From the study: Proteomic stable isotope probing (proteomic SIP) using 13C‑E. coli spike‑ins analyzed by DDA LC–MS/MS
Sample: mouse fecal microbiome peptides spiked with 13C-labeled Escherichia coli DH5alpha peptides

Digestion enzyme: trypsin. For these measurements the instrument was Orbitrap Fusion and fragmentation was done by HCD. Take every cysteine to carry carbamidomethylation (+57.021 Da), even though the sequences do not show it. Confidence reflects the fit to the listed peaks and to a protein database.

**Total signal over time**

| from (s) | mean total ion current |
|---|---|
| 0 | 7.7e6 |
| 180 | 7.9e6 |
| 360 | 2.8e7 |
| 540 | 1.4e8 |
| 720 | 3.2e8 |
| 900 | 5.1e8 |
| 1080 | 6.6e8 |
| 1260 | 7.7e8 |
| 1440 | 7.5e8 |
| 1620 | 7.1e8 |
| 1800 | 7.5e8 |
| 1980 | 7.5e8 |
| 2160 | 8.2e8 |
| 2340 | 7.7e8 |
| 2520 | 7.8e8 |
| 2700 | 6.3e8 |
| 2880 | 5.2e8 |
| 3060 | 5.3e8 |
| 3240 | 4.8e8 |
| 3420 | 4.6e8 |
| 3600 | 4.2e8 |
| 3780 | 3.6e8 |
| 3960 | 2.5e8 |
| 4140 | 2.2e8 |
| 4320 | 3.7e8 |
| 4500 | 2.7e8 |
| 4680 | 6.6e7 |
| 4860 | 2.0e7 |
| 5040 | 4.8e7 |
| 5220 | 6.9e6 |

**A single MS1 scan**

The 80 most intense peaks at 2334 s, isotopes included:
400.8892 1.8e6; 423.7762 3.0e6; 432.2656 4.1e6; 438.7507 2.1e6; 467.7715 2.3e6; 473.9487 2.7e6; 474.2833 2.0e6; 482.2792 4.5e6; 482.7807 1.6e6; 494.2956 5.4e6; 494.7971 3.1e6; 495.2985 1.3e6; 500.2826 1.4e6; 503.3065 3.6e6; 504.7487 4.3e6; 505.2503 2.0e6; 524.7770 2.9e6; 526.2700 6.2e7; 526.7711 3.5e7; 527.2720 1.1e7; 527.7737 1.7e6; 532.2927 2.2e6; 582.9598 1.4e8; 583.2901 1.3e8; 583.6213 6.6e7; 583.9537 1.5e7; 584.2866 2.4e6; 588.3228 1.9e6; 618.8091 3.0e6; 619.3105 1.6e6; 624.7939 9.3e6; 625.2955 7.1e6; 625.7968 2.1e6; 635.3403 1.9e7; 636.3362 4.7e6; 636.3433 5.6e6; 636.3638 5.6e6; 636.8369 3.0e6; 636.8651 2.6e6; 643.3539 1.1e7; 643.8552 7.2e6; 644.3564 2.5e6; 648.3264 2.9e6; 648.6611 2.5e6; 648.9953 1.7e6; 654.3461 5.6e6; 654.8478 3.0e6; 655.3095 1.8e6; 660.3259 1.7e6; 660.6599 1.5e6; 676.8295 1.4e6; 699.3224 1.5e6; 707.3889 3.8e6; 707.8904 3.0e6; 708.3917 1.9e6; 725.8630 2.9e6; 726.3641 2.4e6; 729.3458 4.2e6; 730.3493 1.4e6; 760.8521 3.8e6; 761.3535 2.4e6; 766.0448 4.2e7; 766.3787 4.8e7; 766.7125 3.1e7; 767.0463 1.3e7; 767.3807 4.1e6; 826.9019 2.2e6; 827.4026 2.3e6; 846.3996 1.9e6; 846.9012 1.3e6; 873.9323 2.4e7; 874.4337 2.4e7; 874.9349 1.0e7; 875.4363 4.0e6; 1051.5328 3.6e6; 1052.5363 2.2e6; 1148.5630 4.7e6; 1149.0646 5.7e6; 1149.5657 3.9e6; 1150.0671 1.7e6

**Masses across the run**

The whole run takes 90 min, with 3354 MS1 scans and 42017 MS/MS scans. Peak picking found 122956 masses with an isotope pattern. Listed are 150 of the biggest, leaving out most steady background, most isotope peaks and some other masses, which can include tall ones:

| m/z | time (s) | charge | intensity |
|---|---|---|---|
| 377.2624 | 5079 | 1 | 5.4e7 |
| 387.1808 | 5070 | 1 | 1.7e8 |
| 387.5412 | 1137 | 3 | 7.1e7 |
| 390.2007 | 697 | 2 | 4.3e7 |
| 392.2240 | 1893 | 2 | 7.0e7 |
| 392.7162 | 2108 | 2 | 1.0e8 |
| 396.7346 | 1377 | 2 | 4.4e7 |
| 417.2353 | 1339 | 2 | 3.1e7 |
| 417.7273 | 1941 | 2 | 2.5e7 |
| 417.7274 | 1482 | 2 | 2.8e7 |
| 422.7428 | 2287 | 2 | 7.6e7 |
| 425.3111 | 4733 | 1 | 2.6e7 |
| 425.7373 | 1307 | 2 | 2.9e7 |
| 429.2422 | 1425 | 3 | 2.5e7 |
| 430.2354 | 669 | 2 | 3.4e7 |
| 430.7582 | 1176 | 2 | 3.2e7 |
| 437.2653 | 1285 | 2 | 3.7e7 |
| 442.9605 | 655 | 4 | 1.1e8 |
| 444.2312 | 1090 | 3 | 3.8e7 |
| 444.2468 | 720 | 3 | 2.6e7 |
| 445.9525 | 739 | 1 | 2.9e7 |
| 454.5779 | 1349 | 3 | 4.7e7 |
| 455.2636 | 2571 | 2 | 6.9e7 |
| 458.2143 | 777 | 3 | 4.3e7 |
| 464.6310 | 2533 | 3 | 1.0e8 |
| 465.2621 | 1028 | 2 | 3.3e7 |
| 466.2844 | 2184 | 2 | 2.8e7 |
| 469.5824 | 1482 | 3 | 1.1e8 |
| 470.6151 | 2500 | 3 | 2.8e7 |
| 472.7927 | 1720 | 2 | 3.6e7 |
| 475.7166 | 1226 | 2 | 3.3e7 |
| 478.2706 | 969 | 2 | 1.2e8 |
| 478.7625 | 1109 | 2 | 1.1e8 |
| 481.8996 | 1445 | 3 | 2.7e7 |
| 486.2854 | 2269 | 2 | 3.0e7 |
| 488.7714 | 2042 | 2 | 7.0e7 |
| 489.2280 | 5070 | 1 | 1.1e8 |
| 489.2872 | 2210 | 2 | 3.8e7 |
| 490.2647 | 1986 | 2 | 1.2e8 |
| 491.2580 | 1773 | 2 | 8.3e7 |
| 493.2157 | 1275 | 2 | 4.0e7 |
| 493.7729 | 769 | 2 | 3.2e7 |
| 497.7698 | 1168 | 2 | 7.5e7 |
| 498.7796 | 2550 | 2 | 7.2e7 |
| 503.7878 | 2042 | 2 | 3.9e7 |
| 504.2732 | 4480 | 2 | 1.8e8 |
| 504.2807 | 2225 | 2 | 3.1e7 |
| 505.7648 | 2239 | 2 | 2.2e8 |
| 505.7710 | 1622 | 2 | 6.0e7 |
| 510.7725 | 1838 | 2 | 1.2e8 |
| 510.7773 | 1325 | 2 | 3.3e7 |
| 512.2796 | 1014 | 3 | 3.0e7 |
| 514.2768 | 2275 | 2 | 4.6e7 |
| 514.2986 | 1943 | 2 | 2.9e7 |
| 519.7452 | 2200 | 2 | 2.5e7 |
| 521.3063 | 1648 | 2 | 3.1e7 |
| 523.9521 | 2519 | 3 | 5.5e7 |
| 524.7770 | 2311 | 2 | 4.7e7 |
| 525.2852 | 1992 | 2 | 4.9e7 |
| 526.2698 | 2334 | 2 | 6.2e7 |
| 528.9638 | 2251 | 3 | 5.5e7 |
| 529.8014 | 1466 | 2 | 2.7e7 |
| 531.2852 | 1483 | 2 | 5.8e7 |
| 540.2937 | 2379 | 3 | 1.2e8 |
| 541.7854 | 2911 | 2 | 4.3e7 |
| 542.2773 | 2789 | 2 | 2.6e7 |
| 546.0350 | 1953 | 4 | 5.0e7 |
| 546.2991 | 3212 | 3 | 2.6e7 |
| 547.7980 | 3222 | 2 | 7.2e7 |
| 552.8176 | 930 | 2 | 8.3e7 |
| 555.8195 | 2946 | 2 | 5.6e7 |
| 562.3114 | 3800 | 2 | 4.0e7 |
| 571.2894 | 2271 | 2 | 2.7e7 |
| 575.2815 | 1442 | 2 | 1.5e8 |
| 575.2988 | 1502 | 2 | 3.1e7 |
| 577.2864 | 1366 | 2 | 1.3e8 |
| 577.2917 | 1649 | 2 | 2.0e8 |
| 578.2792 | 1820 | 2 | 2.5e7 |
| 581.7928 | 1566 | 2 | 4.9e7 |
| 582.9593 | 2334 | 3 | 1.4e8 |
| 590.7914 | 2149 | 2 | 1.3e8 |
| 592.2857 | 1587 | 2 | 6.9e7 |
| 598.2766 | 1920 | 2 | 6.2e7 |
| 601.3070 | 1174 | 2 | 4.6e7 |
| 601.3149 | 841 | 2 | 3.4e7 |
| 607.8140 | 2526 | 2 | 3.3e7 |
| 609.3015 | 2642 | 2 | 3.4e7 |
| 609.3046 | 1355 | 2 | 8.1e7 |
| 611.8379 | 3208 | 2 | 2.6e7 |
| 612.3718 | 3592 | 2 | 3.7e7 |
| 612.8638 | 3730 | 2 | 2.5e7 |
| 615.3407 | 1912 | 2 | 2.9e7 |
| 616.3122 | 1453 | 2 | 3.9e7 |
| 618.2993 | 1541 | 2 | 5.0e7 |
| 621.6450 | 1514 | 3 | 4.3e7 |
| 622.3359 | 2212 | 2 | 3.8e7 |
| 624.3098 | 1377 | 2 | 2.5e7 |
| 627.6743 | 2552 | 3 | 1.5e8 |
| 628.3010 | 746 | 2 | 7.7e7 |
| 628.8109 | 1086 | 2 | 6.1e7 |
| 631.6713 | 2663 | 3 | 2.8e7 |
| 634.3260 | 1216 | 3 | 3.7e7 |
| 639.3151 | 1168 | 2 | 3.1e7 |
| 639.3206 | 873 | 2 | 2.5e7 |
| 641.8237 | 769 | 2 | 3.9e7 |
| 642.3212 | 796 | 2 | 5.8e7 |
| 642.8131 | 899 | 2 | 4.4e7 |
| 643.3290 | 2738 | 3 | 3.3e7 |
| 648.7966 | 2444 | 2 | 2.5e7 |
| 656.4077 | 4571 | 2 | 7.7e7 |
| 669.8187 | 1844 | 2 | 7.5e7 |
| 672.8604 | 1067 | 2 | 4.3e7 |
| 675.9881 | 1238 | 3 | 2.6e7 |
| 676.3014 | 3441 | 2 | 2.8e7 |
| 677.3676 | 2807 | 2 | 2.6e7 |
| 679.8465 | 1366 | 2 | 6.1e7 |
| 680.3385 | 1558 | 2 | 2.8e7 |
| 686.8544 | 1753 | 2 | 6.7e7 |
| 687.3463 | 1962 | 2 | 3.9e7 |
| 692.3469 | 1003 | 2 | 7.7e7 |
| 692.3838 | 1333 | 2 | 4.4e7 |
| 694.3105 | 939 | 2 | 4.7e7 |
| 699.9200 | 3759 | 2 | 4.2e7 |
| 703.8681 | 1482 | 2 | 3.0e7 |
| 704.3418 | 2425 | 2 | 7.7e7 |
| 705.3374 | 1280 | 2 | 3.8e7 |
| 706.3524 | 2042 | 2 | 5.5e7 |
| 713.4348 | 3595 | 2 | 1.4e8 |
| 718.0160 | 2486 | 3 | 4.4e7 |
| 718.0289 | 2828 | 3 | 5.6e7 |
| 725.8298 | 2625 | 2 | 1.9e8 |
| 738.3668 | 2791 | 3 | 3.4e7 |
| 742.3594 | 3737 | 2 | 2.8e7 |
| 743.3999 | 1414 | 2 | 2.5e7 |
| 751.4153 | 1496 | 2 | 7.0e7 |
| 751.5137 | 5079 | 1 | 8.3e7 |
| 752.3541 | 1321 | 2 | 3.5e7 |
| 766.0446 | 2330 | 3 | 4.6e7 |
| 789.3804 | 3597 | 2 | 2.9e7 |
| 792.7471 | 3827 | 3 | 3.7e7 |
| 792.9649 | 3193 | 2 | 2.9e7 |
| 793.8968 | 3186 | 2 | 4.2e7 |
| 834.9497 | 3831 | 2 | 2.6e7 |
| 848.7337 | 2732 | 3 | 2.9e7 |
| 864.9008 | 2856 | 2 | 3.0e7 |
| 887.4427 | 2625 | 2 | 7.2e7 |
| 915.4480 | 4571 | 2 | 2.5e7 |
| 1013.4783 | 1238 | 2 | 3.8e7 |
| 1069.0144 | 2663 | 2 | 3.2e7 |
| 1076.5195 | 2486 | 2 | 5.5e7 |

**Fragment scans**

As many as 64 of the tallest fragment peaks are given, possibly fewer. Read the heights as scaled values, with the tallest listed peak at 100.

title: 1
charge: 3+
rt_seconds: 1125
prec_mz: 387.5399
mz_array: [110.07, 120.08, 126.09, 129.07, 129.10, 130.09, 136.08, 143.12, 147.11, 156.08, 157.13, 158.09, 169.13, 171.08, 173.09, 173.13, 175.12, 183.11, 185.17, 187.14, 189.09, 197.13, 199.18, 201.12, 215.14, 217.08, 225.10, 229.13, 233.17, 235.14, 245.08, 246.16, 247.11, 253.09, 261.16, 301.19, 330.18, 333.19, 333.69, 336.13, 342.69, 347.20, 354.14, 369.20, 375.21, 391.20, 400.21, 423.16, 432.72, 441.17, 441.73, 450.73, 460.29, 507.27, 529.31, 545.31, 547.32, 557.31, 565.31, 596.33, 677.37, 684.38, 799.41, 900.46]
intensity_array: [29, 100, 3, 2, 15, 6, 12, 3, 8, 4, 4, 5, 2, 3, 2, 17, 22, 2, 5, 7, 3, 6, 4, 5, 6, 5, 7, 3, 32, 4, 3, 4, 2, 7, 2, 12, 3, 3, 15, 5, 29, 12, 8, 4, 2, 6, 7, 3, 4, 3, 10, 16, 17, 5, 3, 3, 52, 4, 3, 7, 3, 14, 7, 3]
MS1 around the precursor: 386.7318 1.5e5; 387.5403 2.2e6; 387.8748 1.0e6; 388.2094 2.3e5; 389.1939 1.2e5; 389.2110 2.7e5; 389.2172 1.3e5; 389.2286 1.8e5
Peak assignments: 110.07: imm H, 120.08: imm F, 158.09: y1-NH3, 173.09: int. TA, 173.13: int. SI-CO, 175.12: y1, 183.11: int. SI-H2O, 187.14: int. IT-CO, 189.09: int. TD-CO, 197.13: int. IT-H2O, 201.12: int. SI, 215.14: int. IT, 217.08: int. TD, 225.10: int. HS, 229.13: y2-NH3, 233.17: a2, 246.16: y2, 253.09: int. DH, 261.16: b2, 330.18: y3-NH3, 333.69: y6-H2O++, 336.13: int. TDH-H2O, 342.69: y6++, 347.20: y3, 354.14: int. TDH, 391.20: y7-H2O++, 400.21: y7++, 441.17: int. TDHS, 441.73: y8-H2O++, 450.73: y8++, 460.29: y4, 507.27: y9++, 529.31: y5-H2O, 547.32: y5, 684.38: y6, 799.41: y7, 900.46: y8
Ranked matches:
1) FITDHSITAR	99%

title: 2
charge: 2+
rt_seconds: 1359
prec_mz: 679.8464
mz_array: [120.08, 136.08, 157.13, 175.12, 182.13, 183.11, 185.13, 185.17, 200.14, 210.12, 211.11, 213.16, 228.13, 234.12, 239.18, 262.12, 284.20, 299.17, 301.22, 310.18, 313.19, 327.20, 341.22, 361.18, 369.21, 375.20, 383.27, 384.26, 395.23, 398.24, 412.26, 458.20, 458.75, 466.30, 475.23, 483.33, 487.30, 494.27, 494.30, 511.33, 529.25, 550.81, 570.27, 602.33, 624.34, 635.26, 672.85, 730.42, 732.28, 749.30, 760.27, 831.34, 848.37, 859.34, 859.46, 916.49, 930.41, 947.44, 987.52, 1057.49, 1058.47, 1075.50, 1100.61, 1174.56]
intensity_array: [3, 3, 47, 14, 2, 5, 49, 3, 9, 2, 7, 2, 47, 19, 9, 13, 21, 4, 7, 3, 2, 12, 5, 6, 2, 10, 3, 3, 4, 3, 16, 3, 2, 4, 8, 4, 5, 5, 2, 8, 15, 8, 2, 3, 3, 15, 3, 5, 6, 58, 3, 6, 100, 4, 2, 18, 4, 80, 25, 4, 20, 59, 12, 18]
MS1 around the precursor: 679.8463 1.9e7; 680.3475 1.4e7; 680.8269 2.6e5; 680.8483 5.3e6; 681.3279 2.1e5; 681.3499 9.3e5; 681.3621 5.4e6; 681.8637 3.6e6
Peak assignments: 157.13: a2, 175.12: y1, 185.13: b2, 185.17: int. LV-CO, 200.14: int. VQ-CO, 213.16: int. LV, 228.13: int. VQ, 284.20: b3, 313.19: int. VVN, 327.20: int. VQV, 341.22: int. LVQ, 361.18: y3, 384.26: a4, 395.23: b4-NH3, 412.26: b4, 458.20: y4-NH3, 475.23: y4, 483.33: a5, 494.30: b5-NH3, 511.33: b5, 529.25: y9-H2O++, 635.26: y5, 732.28: y6-NH3, 749.30: y6, 831.34: y7-NH3, 848.37: y7, 930.41: y8-NH3, 947.44: y8, 1057.49: y9-H2O, 1058.47: y9-NH3, 1075.50: y9, 1174.56: y10
Ranked matches:
1) ALVQVVNCNGER	99%

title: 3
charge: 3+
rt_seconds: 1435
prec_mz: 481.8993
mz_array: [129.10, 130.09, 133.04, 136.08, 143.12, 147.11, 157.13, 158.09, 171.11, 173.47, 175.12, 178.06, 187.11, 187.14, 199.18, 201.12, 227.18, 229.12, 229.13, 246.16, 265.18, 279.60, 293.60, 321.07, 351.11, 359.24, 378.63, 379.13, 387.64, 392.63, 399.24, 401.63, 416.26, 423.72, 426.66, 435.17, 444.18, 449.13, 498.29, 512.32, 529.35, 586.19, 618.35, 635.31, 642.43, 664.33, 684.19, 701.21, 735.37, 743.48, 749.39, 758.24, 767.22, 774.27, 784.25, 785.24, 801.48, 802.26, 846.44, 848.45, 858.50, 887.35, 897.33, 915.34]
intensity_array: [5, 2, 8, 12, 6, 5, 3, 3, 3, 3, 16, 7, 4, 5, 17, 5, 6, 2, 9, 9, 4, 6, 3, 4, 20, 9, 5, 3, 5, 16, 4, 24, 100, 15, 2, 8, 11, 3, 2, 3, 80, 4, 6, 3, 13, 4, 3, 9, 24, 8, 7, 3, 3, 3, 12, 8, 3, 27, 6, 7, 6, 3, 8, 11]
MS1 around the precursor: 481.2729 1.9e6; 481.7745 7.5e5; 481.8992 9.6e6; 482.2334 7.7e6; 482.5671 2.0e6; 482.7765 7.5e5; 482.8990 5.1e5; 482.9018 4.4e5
Peak assignments: 133.04: a1, 143.12: int. LG-CO, 158.09: y1-NH3, 171.11: int. LG, 175.12: y1, 199.18: int. IL-CO, 227.18: int. IL, 229.13: y2-NH3, 246.16: y2, 265.18: y5++, 293.60: b4++, 321.07: b2, 351.11: b5++, 359.24: y3, 392.63: b6-H2O++, 399.24: y4-NH3, 401.63: b6++, 416.26: y4, 449.13: b3, 498.29: y9++, 512.32: y5-NH3, 529.35: y5, 586.19: b4, 642.43: y6, 684.19: b5-NH3, 701.21: b5, 743.48: y7, 774.27: a6, 784.25: b6-H2O, 785.24: b6-NH3, 802.26: b6, 858.50: y8, 887.35: a7, 897.33: b7-H2O, 915.34: b7
Ranked matches:
1) CCQHDTILGIAR	99%

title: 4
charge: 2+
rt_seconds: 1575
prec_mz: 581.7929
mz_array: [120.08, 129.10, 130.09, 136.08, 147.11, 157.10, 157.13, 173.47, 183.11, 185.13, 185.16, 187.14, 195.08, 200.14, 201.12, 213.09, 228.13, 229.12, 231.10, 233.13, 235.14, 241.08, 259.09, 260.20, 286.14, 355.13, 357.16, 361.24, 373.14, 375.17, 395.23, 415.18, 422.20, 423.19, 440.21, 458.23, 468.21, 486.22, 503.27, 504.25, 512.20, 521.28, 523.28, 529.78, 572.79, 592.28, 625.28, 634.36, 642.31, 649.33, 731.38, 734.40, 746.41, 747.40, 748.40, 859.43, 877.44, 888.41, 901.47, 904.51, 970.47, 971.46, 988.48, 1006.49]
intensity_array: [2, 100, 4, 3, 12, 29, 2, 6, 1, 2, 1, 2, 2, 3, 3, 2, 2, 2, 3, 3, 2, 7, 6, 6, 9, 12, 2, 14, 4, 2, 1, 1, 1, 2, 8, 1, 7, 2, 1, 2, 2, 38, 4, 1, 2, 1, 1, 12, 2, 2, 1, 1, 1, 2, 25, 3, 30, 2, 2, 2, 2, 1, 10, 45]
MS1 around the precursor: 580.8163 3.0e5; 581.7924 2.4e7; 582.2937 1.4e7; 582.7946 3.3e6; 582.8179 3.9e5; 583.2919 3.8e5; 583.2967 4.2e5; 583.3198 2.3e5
Peak assignments: 129.10: a2, 130.09: y1-NH3, 147.11: y1, 157.10: b2, 200.14: int. NI-CO, 201.12: int. VE-CO, 228.13: int. NI, 229.12: int. VE, 231.10: int. EE-CO, 241.08: int. EE-H2O, 259.09: int. EE, 260.20: y2, 286.14: b3, 355.13: int. EEN-H2O, 357.16: int. ICT-H2O, 361.24: y3, 373.14: int. EEN, 375.17: int. ICT, 415.18: b4, 486.22: int. EENI, 503.27: y4-H2O, 504.25: y4-NH3, 512.20: b5-NH3, 521.28: y4, 572.79: parent-H2O++, 625.28: b6-NH3, 634.36: y5, 642.31: b6, 731.38: y6-NH3, 748.40: y6, 859.43: y7-H2O, 877.44: y7, 988.48: y8-H2O, 1006.49: y8
Ranked matches:
1) GVEENICTLK	99%

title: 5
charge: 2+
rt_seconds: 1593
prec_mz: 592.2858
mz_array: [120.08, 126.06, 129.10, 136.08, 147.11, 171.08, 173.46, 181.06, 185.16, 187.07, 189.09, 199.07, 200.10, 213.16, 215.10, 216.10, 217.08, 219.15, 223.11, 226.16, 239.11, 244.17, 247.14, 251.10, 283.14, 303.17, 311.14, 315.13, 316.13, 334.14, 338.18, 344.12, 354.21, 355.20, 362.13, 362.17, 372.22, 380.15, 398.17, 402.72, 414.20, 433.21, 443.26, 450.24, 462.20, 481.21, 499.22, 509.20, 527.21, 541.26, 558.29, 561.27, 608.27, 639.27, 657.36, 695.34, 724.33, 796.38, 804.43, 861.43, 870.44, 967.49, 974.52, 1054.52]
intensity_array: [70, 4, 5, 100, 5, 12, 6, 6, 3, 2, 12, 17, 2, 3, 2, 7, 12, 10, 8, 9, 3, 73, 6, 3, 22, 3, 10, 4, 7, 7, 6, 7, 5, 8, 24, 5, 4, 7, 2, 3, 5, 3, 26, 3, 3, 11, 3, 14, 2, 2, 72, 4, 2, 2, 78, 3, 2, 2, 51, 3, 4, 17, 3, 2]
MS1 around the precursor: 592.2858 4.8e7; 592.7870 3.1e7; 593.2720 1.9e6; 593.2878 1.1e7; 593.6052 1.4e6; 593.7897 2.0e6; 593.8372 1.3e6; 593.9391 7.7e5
Peak assignments: 120.08: imm F, 129.10: y1-H2O, 136.08: imm Y, 147.11: y1, 187.07: int. DA, 189.09: a2, 199.07: b2-H2O, 200.10: int. AQ, 215.10: int. VD, 217.08: b2, 219.15: int. FV-CO, 223.11: int. SY-CO, 226.16: y2-H2O, 244.17: y2, 247.14: int. FV, 251.10: int. SY, 283.14: int. YF-CO, 311.14: int. YF, 315.13: int. DAQ, 354.21: y3-H2O, 355.20: y3-NH3, 362.13: b3-H2O, 362.17: int. FVD, 372.22: y3, 380.15: b3, 398.17: int. SYF, 402.72: y7++, 414.20: int. VDAQ, 433.21: int. FVDA, 443.26: y4, 499.22: a4, 509.20: b4-H2O, 527.21: b4, 541.26: y5-NH3, 558.29: y5, 608.27: b5-H2O, 657.36: y6, 804.43: y7, 967.49: y8, 1054.52: y9
Ranked matches:
1) ESYFVDAQPK	99%

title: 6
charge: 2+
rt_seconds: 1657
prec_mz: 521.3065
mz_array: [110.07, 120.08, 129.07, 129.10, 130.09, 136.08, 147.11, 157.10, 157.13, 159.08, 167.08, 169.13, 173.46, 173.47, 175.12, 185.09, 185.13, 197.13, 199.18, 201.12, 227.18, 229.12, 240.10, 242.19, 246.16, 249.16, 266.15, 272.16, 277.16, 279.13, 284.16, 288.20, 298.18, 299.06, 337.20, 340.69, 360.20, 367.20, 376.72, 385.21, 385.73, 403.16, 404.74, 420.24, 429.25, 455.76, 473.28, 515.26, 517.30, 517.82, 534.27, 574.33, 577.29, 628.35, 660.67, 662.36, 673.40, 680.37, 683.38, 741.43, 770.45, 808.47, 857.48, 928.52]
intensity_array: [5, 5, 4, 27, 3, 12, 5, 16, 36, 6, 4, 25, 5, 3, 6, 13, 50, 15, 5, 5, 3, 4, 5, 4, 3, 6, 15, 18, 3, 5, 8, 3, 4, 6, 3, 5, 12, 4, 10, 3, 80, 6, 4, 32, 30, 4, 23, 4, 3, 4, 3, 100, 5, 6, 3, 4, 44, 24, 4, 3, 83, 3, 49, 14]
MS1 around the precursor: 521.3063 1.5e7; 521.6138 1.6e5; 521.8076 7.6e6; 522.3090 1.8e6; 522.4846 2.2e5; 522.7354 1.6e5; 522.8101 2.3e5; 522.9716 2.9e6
Peak assignments: 157.10: int. SP-CO, 157.13: a2, 159.08: int. AS, 167.08: int. SP-H2O, 169.13: int. PV-CO, 175.12: y1, 185.09: int. SP, 185.13: b2, 197.13: int. PV, 201.12: int. VT, 246.16: y2, 266.15: int. SPV-H2O, 272.16: b3, 284.16: int. SPV, 298.18: int. PVT, 337.20: y6++, 360.20: y3, 376.72: y7-H2O++, 385.21: int. SPVT, 385.73: y7++, 420.24: y8-H2O++, 429.25: y8++, 455.76: y9-H2O++, 473.28: y4, 574.33: y5, 673.40: y6, 770.45: y7, 857.48: y8, 928.52: y9
Ranked matches:
1) LASPVTLNAR	99%

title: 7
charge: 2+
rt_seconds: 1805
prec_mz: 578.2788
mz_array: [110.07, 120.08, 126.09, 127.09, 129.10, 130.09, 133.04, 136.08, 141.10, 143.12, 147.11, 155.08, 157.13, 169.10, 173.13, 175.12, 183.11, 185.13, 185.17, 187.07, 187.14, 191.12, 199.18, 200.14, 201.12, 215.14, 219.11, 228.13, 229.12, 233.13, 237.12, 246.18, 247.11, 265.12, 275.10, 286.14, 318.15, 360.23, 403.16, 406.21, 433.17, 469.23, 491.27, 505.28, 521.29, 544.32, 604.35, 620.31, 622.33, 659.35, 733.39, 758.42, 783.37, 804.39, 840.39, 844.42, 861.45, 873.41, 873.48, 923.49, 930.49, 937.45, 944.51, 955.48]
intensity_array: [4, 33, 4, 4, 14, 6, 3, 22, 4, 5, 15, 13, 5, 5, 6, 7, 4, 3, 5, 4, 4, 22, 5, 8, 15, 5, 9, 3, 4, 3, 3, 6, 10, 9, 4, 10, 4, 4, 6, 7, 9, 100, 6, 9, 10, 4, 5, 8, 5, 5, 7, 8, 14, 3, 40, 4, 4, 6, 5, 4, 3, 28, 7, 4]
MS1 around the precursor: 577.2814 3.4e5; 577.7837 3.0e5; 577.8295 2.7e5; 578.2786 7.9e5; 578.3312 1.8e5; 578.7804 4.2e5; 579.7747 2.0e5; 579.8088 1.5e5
Peak assignments: 120.08: imm F, 127.09: int. PG-CO, 129.10: y1-H2O, 130.09: y1-NH3, 133.04: imm C(cam), 136.08: imm Y, 141.10: int. AP-CO, 147.11: y1, 155.08: int. PG, 169.10: int. AP, 191.12: a2, 219.11: b2, 246.18: y2, 318.15: int. PGY, 406.21: y3, 433.17: int. PGYD, 469.23: y8++, 505.28: y4, 620.31: y5, 783.37: y6, 840.39: y7, 937.45: y8
Ranked matches:
1) FAPGYDVCVK	99%

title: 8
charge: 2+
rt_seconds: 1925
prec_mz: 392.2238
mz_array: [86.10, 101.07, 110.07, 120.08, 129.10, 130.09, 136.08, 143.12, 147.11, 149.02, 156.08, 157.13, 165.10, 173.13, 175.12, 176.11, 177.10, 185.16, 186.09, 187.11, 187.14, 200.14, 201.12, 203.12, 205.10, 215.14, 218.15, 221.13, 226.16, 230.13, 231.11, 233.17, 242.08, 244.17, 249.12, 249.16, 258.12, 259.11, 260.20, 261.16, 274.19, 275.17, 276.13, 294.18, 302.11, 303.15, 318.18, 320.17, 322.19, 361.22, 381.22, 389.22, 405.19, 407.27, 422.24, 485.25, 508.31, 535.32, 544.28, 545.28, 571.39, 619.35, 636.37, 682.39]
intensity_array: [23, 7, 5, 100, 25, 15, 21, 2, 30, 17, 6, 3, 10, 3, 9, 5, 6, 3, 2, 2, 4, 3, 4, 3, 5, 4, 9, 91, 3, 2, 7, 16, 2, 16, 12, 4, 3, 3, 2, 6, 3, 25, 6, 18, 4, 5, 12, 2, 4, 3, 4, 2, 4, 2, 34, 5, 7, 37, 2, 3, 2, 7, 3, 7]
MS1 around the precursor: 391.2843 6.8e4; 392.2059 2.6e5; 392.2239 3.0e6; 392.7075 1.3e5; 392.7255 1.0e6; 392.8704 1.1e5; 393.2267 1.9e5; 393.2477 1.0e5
Peak assignments: 86.10: imm L/I, 120.08: imm F, 129.10: y1-H2O, 130.09: y1-NH3, 147.11: y1, 177.10: int. FG-CO, 200.14: y2-H2O, 201.12: y2-NH3, 205.10: int. FG, 218.15: y2, 221.13: a2, 231.11: b2-H2O, 233.17: int. FI-CO, 249.12: b2, 261.16: int. FI, 275.17: y3, 276.13: int. FGA, 318.18: int. IFG, 389.22: int. IFGA, 422.24: y4, 535.32: y5, 682.39: y6
Ranked matches:
1) TFIFGAK	99%

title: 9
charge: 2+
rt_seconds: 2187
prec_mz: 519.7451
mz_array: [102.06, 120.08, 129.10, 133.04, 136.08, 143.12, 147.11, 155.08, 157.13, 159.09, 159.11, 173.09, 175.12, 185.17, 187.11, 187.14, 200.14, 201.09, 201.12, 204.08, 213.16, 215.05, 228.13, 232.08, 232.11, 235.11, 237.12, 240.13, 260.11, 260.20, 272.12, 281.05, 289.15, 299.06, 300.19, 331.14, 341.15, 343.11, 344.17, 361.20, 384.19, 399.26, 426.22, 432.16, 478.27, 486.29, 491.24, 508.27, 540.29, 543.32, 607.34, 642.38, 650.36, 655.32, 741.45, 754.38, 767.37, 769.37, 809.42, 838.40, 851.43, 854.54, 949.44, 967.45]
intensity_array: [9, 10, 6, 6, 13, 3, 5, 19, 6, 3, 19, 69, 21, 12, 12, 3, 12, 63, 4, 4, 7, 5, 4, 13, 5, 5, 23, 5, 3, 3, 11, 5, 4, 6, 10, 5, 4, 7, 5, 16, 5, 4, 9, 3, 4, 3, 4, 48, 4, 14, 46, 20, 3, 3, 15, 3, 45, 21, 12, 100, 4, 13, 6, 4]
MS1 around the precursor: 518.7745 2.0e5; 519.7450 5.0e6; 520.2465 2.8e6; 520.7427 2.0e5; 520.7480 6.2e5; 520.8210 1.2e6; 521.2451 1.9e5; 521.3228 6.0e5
Peak assignments: 102.06: imm E, 120.08: imm F, 133.04: imm C(cam), 159.09: imm W, 173.09: a2, 175.12: y1, 201.09: b2, 204.08: int. AC-CO, 232.08: int. AC, 232.11: int. CV-CO, 260.11: int. CV, 272.12: b3, 331.14: int. ACV, 344.17: y2-NH3, 361.20: y2, 384.19: y5++, 432.16: b4, 491.24: y3-NH3, 508.27: y3, 607.34: y4, 767.37: y5, 838.40: y6, 949.44: y7-H2O, 967.45: y7
Ranked matches:
1) AEACVFWR	99%

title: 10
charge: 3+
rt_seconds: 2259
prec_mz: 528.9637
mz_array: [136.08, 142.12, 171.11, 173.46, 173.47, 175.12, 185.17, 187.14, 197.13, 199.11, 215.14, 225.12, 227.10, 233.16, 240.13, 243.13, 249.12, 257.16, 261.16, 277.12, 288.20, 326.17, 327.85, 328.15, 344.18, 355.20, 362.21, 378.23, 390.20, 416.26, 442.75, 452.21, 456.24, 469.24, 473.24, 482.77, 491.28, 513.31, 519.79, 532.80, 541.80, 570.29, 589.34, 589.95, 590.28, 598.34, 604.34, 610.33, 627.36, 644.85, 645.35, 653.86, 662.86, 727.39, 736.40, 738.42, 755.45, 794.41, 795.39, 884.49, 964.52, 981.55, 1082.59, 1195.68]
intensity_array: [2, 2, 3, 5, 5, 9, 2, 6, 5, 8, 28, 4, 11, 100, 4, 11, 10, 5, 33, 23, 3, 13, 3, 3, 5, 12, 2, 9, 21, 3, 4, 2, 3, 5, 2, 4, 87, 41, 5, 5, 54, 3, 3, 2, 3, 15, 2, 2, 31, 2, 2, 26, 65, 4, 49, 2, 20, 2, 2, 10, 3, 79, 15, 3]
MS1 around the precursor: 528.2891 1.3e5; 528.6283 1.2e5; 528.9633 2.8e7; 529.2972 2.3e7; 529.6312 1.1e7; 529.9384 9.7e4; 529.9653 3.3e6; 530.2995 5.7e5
Peak assignments: 171.11: int. TP-CO, 175.12: y1, 187.14: int. IT-CO, 197.13: int. IT-H2O, 199.11: int. TP, 215.14: int. IT, 225.12: int. EI-H2O, 227.10: int. PE, 233.16: a2, 243.13: int. EI, 249.12: int. FE-CO, 257.16: y4++, 261.16: b2, 277.12: int. FE, 288.20: y2, 326.17: int. EIT-H2O, 328.15: int. TPE, 344.18: int. EIT, 355.20: int. PEK, 362.21: a3, 378.23: y6++, 390.20: b3, 416.26: y3, 442.75: y7++, 456.24: int. TPEK, 469.24: int. PEKN, 482.77: y8-NH3++, 491.28: y8++, 513.31: y4, 532.80: y9-H2O++, 541.80: y9++, 589.34: y10-H2O++, 598.34: y10++, 604.34: b5, 610.33: y5-NH3, 627.36: y5, 653.86: y11-H2O++, 662.86: y11++, 727.39: y12-H2O++, 736.40: y12++, 755.45: y6, 884.49: y7, 964.52: y8-NH3, 981.55: y8, 1082.59: y9, 1195.68: y10
Ranked matches:
1) LFEITPEKNPQLR	99%

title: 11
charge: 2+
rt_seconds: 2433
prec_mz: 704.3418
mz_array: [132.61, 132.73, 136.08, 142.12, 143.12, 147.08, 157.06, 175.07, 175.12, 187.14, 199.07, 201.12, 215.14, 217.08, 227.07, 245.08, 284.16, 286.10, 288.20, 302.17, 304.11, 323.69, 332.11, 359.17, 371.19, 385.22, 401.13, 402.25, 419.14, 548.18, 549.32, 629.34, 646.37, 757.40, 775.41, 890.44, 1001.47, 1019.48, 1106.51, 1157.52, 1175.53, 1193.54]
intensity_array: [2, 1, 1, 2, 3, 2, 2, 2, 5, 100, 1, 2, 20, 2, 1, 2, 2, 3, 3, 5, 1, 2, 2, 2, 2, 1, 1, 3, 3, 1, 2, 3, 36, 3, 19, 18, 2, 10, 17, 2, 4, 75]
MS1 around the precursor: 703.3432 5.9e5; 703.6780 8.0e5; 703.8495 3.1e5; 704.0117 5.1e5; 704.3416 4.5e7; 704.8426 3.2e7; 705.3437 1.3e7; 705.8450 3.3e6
Peak assignments: 147.08: int. SS-CO, 157.06: int. SS-H2O, 175.07: int. SS, 175.12: y1, 187.14: a2, 199.07: int. SE-H2O, 201.12: int. IS, 215.14: b2, 217.08: int. SE, 227.07: int. ED-H2O, 245.08: int. ED, 284.16: b3-H2O, 286.10: int. SSE-H2O, 288.20: y2, 302.17: b3, 304.11: int. SSE, 332.11: int. SED, 359.17: int. PFN, 371.19: b4-H2O, 385.22: y3-NH3, 402.25: y3, 419.14: int. SSED, 549.32: y4, 629.34: y5-NH3, 646.37: y5, 757.40: y6-H2O, 775.41: y6, 890.44: y7, 1001.47: y8-H2O, 1019.48: y8, 1106.51: y9, 1175.53: y10-H2O, 1193.54: y10
Ranked matches:
1) TISSEDEPFNLR	99%

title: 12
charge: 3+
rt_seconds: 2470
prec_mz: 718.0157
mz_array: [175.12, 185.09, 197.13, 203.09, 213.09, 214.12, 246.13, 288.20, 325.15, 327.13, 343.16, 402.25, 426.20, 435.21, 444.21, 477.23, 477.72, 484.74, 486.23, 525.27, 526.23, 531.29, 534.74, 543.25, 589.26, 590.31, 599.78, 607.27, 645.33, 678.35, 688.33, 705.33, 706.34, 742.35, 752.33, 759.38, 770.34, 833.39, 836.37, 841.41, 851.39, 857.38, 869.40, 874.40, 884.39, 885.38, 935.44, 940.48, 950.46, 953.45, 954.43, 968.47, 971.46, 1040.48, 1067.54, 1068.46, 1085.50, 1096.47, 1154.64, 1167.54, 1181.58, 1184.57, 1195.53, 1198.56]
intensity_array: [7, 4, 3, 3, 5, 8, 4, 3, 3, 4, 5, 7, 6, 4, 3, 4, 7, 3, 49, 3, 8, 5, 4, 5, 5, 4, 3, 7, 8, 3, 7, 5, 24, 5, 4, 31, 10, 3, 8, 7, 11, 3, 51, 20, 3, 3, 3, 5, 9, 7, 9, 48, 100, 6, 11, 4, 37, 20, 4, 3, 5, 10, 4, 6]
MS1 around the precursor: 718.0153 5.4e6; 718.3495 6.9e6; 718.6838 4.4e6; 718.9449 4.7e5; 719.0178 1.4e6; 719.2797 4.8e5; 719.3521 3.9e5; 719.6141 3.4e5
Peak assignments: 175.12: y1, 185.09: int. PS, 197.13: b2, 213.09: int. PD, 214.12: int. VN, 288.20: y2, 327.13: int. NPD, 343.16: int. PSGT, 402.25: y3, 426.20: int. YYV, 444.21: int. PSGTT, 477.23: y8-H2O++, 477.72: y8-NH3++, 486.23: y8++, 525.27: b6-H2O, 531.29: y4, 534.74: y9-NH3++, 543.25: y9++, 607.27: int. PSGTTY, 645.33: y5, 678.35: a7, 688.33: b7-H2O, 706.34: b7, 742.35: y6-NH3, 759.38: y6, 841.41: a8, 851.39: b8-H2O, 857.38: y7-NH3, 869.40: b8, 874.40: y7, 940.48: a9, 950.46: b9-H2O, 953.45: y8-H2O, 954.43: y8-NH3, 968.47: b9, 971.46: y8, 1067.54: b10, 1068.46: y9-NH3, 1085.50: y9, 1167.54: y10-NH3, 1181.58: b11, 1184.57: y10
Ranked matches:
1) VPSGTTYYVVNPDNNENLR	98%

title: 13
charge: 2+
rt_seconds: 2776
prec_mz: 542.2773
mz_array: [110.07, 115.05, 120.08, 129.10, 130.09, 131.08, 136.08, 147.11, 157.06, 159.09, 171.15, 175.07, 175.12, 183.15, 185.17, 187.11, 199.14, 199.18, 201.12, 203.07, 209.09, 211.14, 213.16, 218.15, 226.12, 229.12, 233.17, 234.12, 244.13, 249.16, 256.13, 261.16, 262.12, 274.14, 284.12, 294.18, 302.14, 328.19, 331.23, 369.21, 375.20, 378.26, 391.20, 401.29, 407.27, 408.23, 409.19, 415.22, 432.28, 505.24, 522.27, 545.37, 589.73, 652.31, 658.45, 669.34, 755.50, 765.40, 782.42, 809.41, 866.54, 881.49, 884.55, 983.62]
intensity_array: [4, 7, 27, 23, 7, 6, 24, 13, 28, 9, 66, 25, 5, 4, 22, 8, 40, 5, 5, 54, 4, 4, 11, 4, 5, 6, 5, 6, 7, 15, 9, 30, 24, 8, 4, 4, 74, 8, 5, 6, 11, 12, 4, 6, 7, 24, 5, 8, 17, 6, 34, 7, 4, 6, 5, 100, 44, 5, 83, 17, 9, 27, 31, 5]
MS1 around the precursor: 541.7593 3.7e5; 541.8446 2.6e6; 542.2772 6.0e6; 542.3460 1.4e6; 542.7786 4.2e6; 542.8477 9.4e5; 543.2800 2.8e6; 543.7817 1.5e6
Peak assignments: 120.08: imm F, 129.10: y1-H2O, 130.09: y1-NH3, 147.11: y1, 175.07: a2, 185.17: int. VL-CO, 203.07: b2, 213.16: int. VL, 234.12: int. FN-CO, 244.13: y2-NH3, 261.16: y2, 262.12: int. FN, 274.14: a3, 284.12: b3-H2O, 302.14: b3, 375.20: int. LFN, 391.20: y3-NH3, 408.23: y3, 409.19: int. FNF, 415.22: b4, 505.24: y4-NH3, 522.27: y4, 652.31: y5-NH3, 669.34: y5, 765.40: y6-NH3, 782.42: y6, 881.49: y7
Ranked matches:
1) SDVLFNFNK	99%
Likely co-fragmented peptide: VVEPLITLAK, 2+, precursor 541.84. Ions: 199.14: b2, 218.15: y2, 328.19: b3, 331.23: y3, 432.28: y4, 545.37: y5, 658.45: y6, 755.50: y7, 884.55: y8, 983.62: y9

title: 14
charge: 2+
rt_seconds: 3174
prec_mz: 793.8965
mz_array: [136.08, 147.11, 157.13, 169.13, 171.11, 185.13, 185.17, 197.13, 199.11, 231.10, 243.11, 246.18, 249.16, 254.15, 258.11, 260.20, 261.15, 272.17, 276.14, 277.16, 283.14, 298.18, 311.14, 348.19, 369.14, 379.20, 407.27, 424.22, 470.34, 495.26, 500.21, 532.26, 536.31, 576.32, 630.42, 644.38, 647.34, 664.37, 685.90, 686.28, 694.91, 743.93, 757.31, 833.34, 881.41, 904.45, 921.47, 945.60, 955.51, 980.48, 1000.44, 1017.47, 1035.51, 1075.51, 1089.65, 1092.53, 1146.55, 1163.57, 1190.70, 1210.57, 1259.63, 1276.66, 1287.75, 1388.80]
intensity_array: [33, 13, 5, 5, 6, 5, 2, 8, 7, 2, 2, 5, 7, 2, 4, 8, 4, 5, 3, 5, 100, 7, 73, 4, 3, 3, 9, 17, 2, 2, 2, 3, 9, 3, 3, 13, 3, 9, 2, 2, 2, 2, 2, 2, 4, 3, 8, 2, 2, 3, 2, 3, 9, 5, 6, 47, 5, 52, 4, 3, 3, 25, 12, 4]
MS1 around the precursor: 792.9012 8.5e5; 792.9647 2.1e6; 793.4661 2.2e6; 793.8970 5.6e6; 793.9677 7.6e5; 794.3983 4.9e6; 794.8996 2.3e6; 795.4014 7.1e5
Peak assignments: 136.08: imm Y, 147.11: y1, 157.13: int. LA-CO, 185.13: int. LA, 243.11: int. NQ, 249.16: int. YL-CO, 258.11: int. QE, 260.20: y2, 277.16: int. YL, 283.14: a2, 311.14: b2, 348.19: int. YLA, 407.27: y3, 424.22: b3, 495.26: b4, 500.21: int. NQEQ, 536.31: y4, 647.34: y5-NH3, 664.37: y5, 904.45: y7-NH3, 921.47: y7, 1035.51: y8, 1075.51: y9-NH3, 1092.53: y9, 1146.55: y10-NH3, 1163.57: y10, 1259.63: y11-NH3, 1276.66: y11
Ranked matches:
1) FYLAGNQEQEFLK	99%
Likely co-fragmented peptide: VPTPTGSTTILTAVVK, 2+, precursor 792.96. Ions: 197.13: b2, 246.18: y2, 298.18: b3, 630.42: y6, 945.60: y9, 955.51: b10, 1089.65: y11, 1190.70: y12, 1287.75: y13, 1388.80: y14

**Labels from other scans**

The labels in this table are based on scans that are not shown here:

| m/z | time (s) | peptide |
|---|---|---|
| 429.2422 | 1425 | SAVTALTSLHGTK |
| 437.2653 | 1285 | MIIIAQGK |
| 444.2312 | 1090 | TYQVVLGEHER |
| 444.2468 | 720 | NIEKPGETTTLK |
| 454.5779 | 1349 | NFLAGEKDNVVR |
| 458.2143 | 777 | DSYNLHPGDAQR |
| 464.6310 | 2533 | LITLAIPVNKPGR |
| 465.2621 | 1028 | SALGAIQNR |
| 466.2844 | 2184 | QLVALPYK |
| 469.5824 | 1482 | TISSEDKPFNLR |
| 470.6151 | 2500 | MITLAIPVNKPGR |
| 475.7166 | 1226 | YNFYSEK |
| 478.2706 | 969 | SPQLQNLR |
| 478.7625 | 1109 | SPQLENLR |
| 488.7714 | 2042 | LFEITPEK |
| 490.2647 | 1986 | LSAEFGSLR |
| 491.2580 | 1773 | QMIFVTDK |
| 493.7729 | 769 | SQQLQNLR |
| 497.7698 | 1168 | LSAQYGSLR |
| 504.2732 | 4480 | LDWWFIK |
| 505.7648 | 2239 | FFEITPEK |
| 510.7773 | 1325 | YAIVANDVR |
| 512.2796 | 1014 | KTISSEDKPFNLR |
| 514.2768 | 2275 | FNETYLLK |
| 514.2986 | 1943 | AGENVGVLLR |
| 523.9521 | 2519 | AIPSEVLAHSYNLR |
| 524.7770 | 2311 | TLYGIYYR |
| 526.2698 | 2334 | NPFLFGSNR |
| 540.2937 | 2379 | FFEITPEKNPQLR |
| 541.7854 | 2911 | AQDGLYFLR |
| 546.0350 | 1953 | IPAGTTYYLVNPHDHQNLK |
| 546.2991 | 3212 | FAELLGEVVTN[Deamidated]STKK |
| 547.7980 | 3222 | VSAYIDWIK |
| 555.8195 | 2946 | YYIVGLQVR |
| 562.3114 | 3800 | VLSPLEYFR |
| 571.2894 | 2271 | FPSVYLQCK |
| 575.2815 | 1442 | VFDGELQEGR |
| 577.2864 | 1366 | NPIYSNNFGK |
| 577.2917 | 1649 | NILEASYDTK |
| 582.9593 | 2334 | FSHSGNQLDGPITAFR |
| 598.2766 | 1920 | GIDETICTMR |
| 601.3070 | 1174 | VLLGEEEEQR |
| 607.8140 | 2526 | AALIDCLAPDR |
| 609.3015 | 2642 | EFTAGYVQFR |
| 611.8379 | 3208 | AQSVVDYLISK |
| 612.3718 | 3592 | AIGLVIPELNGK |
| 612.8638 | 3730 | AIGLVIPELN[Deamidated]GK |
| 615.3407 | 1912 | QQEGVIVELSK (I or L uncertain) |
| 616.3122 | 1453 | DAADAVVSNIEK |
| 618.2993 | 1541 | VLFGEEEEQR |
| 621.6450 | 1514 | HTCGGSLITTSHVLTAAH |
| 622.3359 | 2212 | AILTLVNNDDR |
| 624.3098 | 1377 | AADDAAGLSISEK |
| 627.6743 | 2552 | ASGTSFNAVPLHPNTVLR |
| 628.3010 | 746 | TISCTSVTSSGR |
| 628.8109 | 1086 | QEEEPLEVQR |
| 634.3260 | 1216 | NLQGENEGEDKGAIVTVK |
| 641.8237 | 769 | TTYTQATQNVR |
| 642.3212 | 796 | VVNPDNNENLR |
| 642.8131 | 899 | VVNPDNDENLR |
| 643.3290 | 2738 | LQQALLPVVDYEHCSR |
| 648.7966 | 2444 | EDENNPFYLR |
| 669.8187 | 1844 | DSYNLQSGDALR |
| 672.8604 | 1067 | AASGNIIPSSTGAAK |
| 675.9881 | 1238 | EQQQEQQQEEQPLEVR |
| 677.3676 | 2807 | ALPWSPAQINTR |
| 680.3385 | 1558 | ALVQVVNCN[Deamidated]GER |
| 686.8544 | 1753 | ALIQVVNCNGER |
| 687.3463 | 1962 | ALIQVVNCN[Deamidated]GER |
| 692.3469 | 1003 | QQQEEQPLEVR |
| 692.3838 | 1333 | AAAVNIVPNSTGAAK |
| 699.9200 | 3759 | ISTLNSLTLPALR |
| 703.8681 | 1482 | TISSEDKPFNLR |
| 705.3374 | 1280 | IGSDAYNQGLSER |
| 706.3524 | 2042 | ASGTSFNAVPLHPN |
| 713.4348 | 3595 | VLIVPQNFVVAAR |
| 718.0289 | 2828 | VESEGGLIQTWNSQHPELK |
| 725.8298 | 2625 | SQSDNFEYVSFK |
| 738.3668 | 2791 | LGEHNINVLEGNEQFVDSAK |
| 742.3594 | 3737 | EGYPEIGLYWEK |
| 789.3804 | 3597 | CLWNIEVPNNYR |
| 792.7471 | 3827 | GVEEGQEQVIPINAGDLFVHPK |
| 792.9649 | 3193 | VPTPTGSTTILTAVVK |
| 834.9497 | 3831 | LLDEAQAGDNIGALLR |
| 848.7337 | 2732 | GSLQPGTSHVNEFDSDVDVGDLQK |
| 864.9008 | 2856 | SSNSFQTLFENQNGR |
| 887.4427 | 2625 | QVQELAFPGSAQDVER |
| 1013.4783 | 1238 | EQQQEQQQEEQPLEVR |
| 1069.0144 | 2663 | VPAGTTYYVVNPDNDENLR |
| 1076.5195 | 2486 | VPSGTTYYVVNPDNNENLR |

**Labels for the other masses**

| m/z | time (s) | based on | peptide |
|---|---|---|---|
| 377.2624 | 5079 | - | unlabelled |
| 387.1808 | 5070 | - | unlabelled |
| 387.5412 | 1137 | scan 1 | FITDHSITAR |
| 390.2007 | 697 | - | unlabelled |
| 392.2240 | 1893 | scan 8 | TFIFGAK |
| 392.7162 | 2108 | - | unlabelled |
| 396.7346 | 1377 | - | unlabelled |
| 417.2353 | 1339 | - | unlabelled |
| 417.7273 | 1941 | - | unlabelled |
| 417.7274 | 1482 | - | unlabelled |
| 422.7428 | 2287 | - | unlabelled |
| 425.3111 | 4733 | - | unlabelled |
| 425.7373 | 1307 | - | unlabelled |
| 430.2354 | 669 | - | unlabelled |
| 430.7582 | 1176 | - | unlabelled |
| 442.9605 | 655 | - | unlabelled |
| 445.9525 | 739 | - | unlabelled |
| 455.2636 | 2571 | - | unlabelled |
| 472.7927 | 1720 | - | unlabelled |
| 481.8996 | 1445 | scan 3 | CCQHDTILGIAR |
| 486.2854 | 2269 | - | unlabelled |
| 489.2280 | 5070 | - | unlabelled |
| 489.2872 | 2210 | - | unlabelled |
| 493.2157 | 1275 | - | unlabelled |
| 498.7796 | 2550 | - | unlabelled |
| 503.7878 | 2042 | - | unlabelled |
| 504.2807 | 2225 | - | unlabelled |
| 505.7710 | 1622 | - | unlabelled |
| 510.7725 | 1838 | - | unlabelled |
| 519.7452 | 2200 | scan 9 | AEACVFWR |
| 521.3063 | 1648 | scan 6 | LASPVTLNAR |
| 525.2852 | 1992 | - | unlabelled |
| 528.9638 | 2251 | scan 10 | LFEITPEKNPQLR |
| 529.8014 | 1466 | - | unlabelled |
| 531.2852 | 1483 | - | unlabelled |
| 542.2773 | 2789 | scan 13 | SDVLFNFNK |
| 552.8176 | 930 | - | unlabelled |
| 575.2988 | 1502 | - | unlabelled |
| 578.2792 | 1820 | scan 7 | FAPGYDVCVK |
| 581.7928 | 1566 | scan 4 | GVEENICTLK |
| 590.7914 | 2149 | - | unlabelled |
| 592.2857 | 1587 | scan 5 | ESYFVDAQPK |
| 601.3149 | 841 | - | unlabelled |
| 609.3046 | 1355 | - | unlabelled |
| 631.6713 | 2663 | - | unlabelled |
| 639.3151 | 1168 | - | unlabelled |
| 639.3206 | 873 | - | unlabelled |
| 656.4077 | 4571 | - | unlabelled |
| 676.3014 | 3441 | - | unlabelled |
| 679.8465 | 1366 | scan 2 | ALVQVVNCNGER |
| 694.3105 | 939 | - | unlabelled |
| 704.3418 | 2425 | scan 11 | TISSEDEPFNLR |
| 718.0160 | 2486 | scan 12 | VPSGTTYYVVNPDNNENLR |
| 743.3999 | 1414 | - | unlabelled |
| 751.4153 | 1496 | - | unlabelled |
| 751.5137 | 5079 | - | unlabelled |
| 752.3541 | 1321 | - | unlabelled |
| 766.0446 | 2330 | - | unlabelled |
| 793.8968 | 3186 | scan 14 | FYLAGNQEQEFLK |
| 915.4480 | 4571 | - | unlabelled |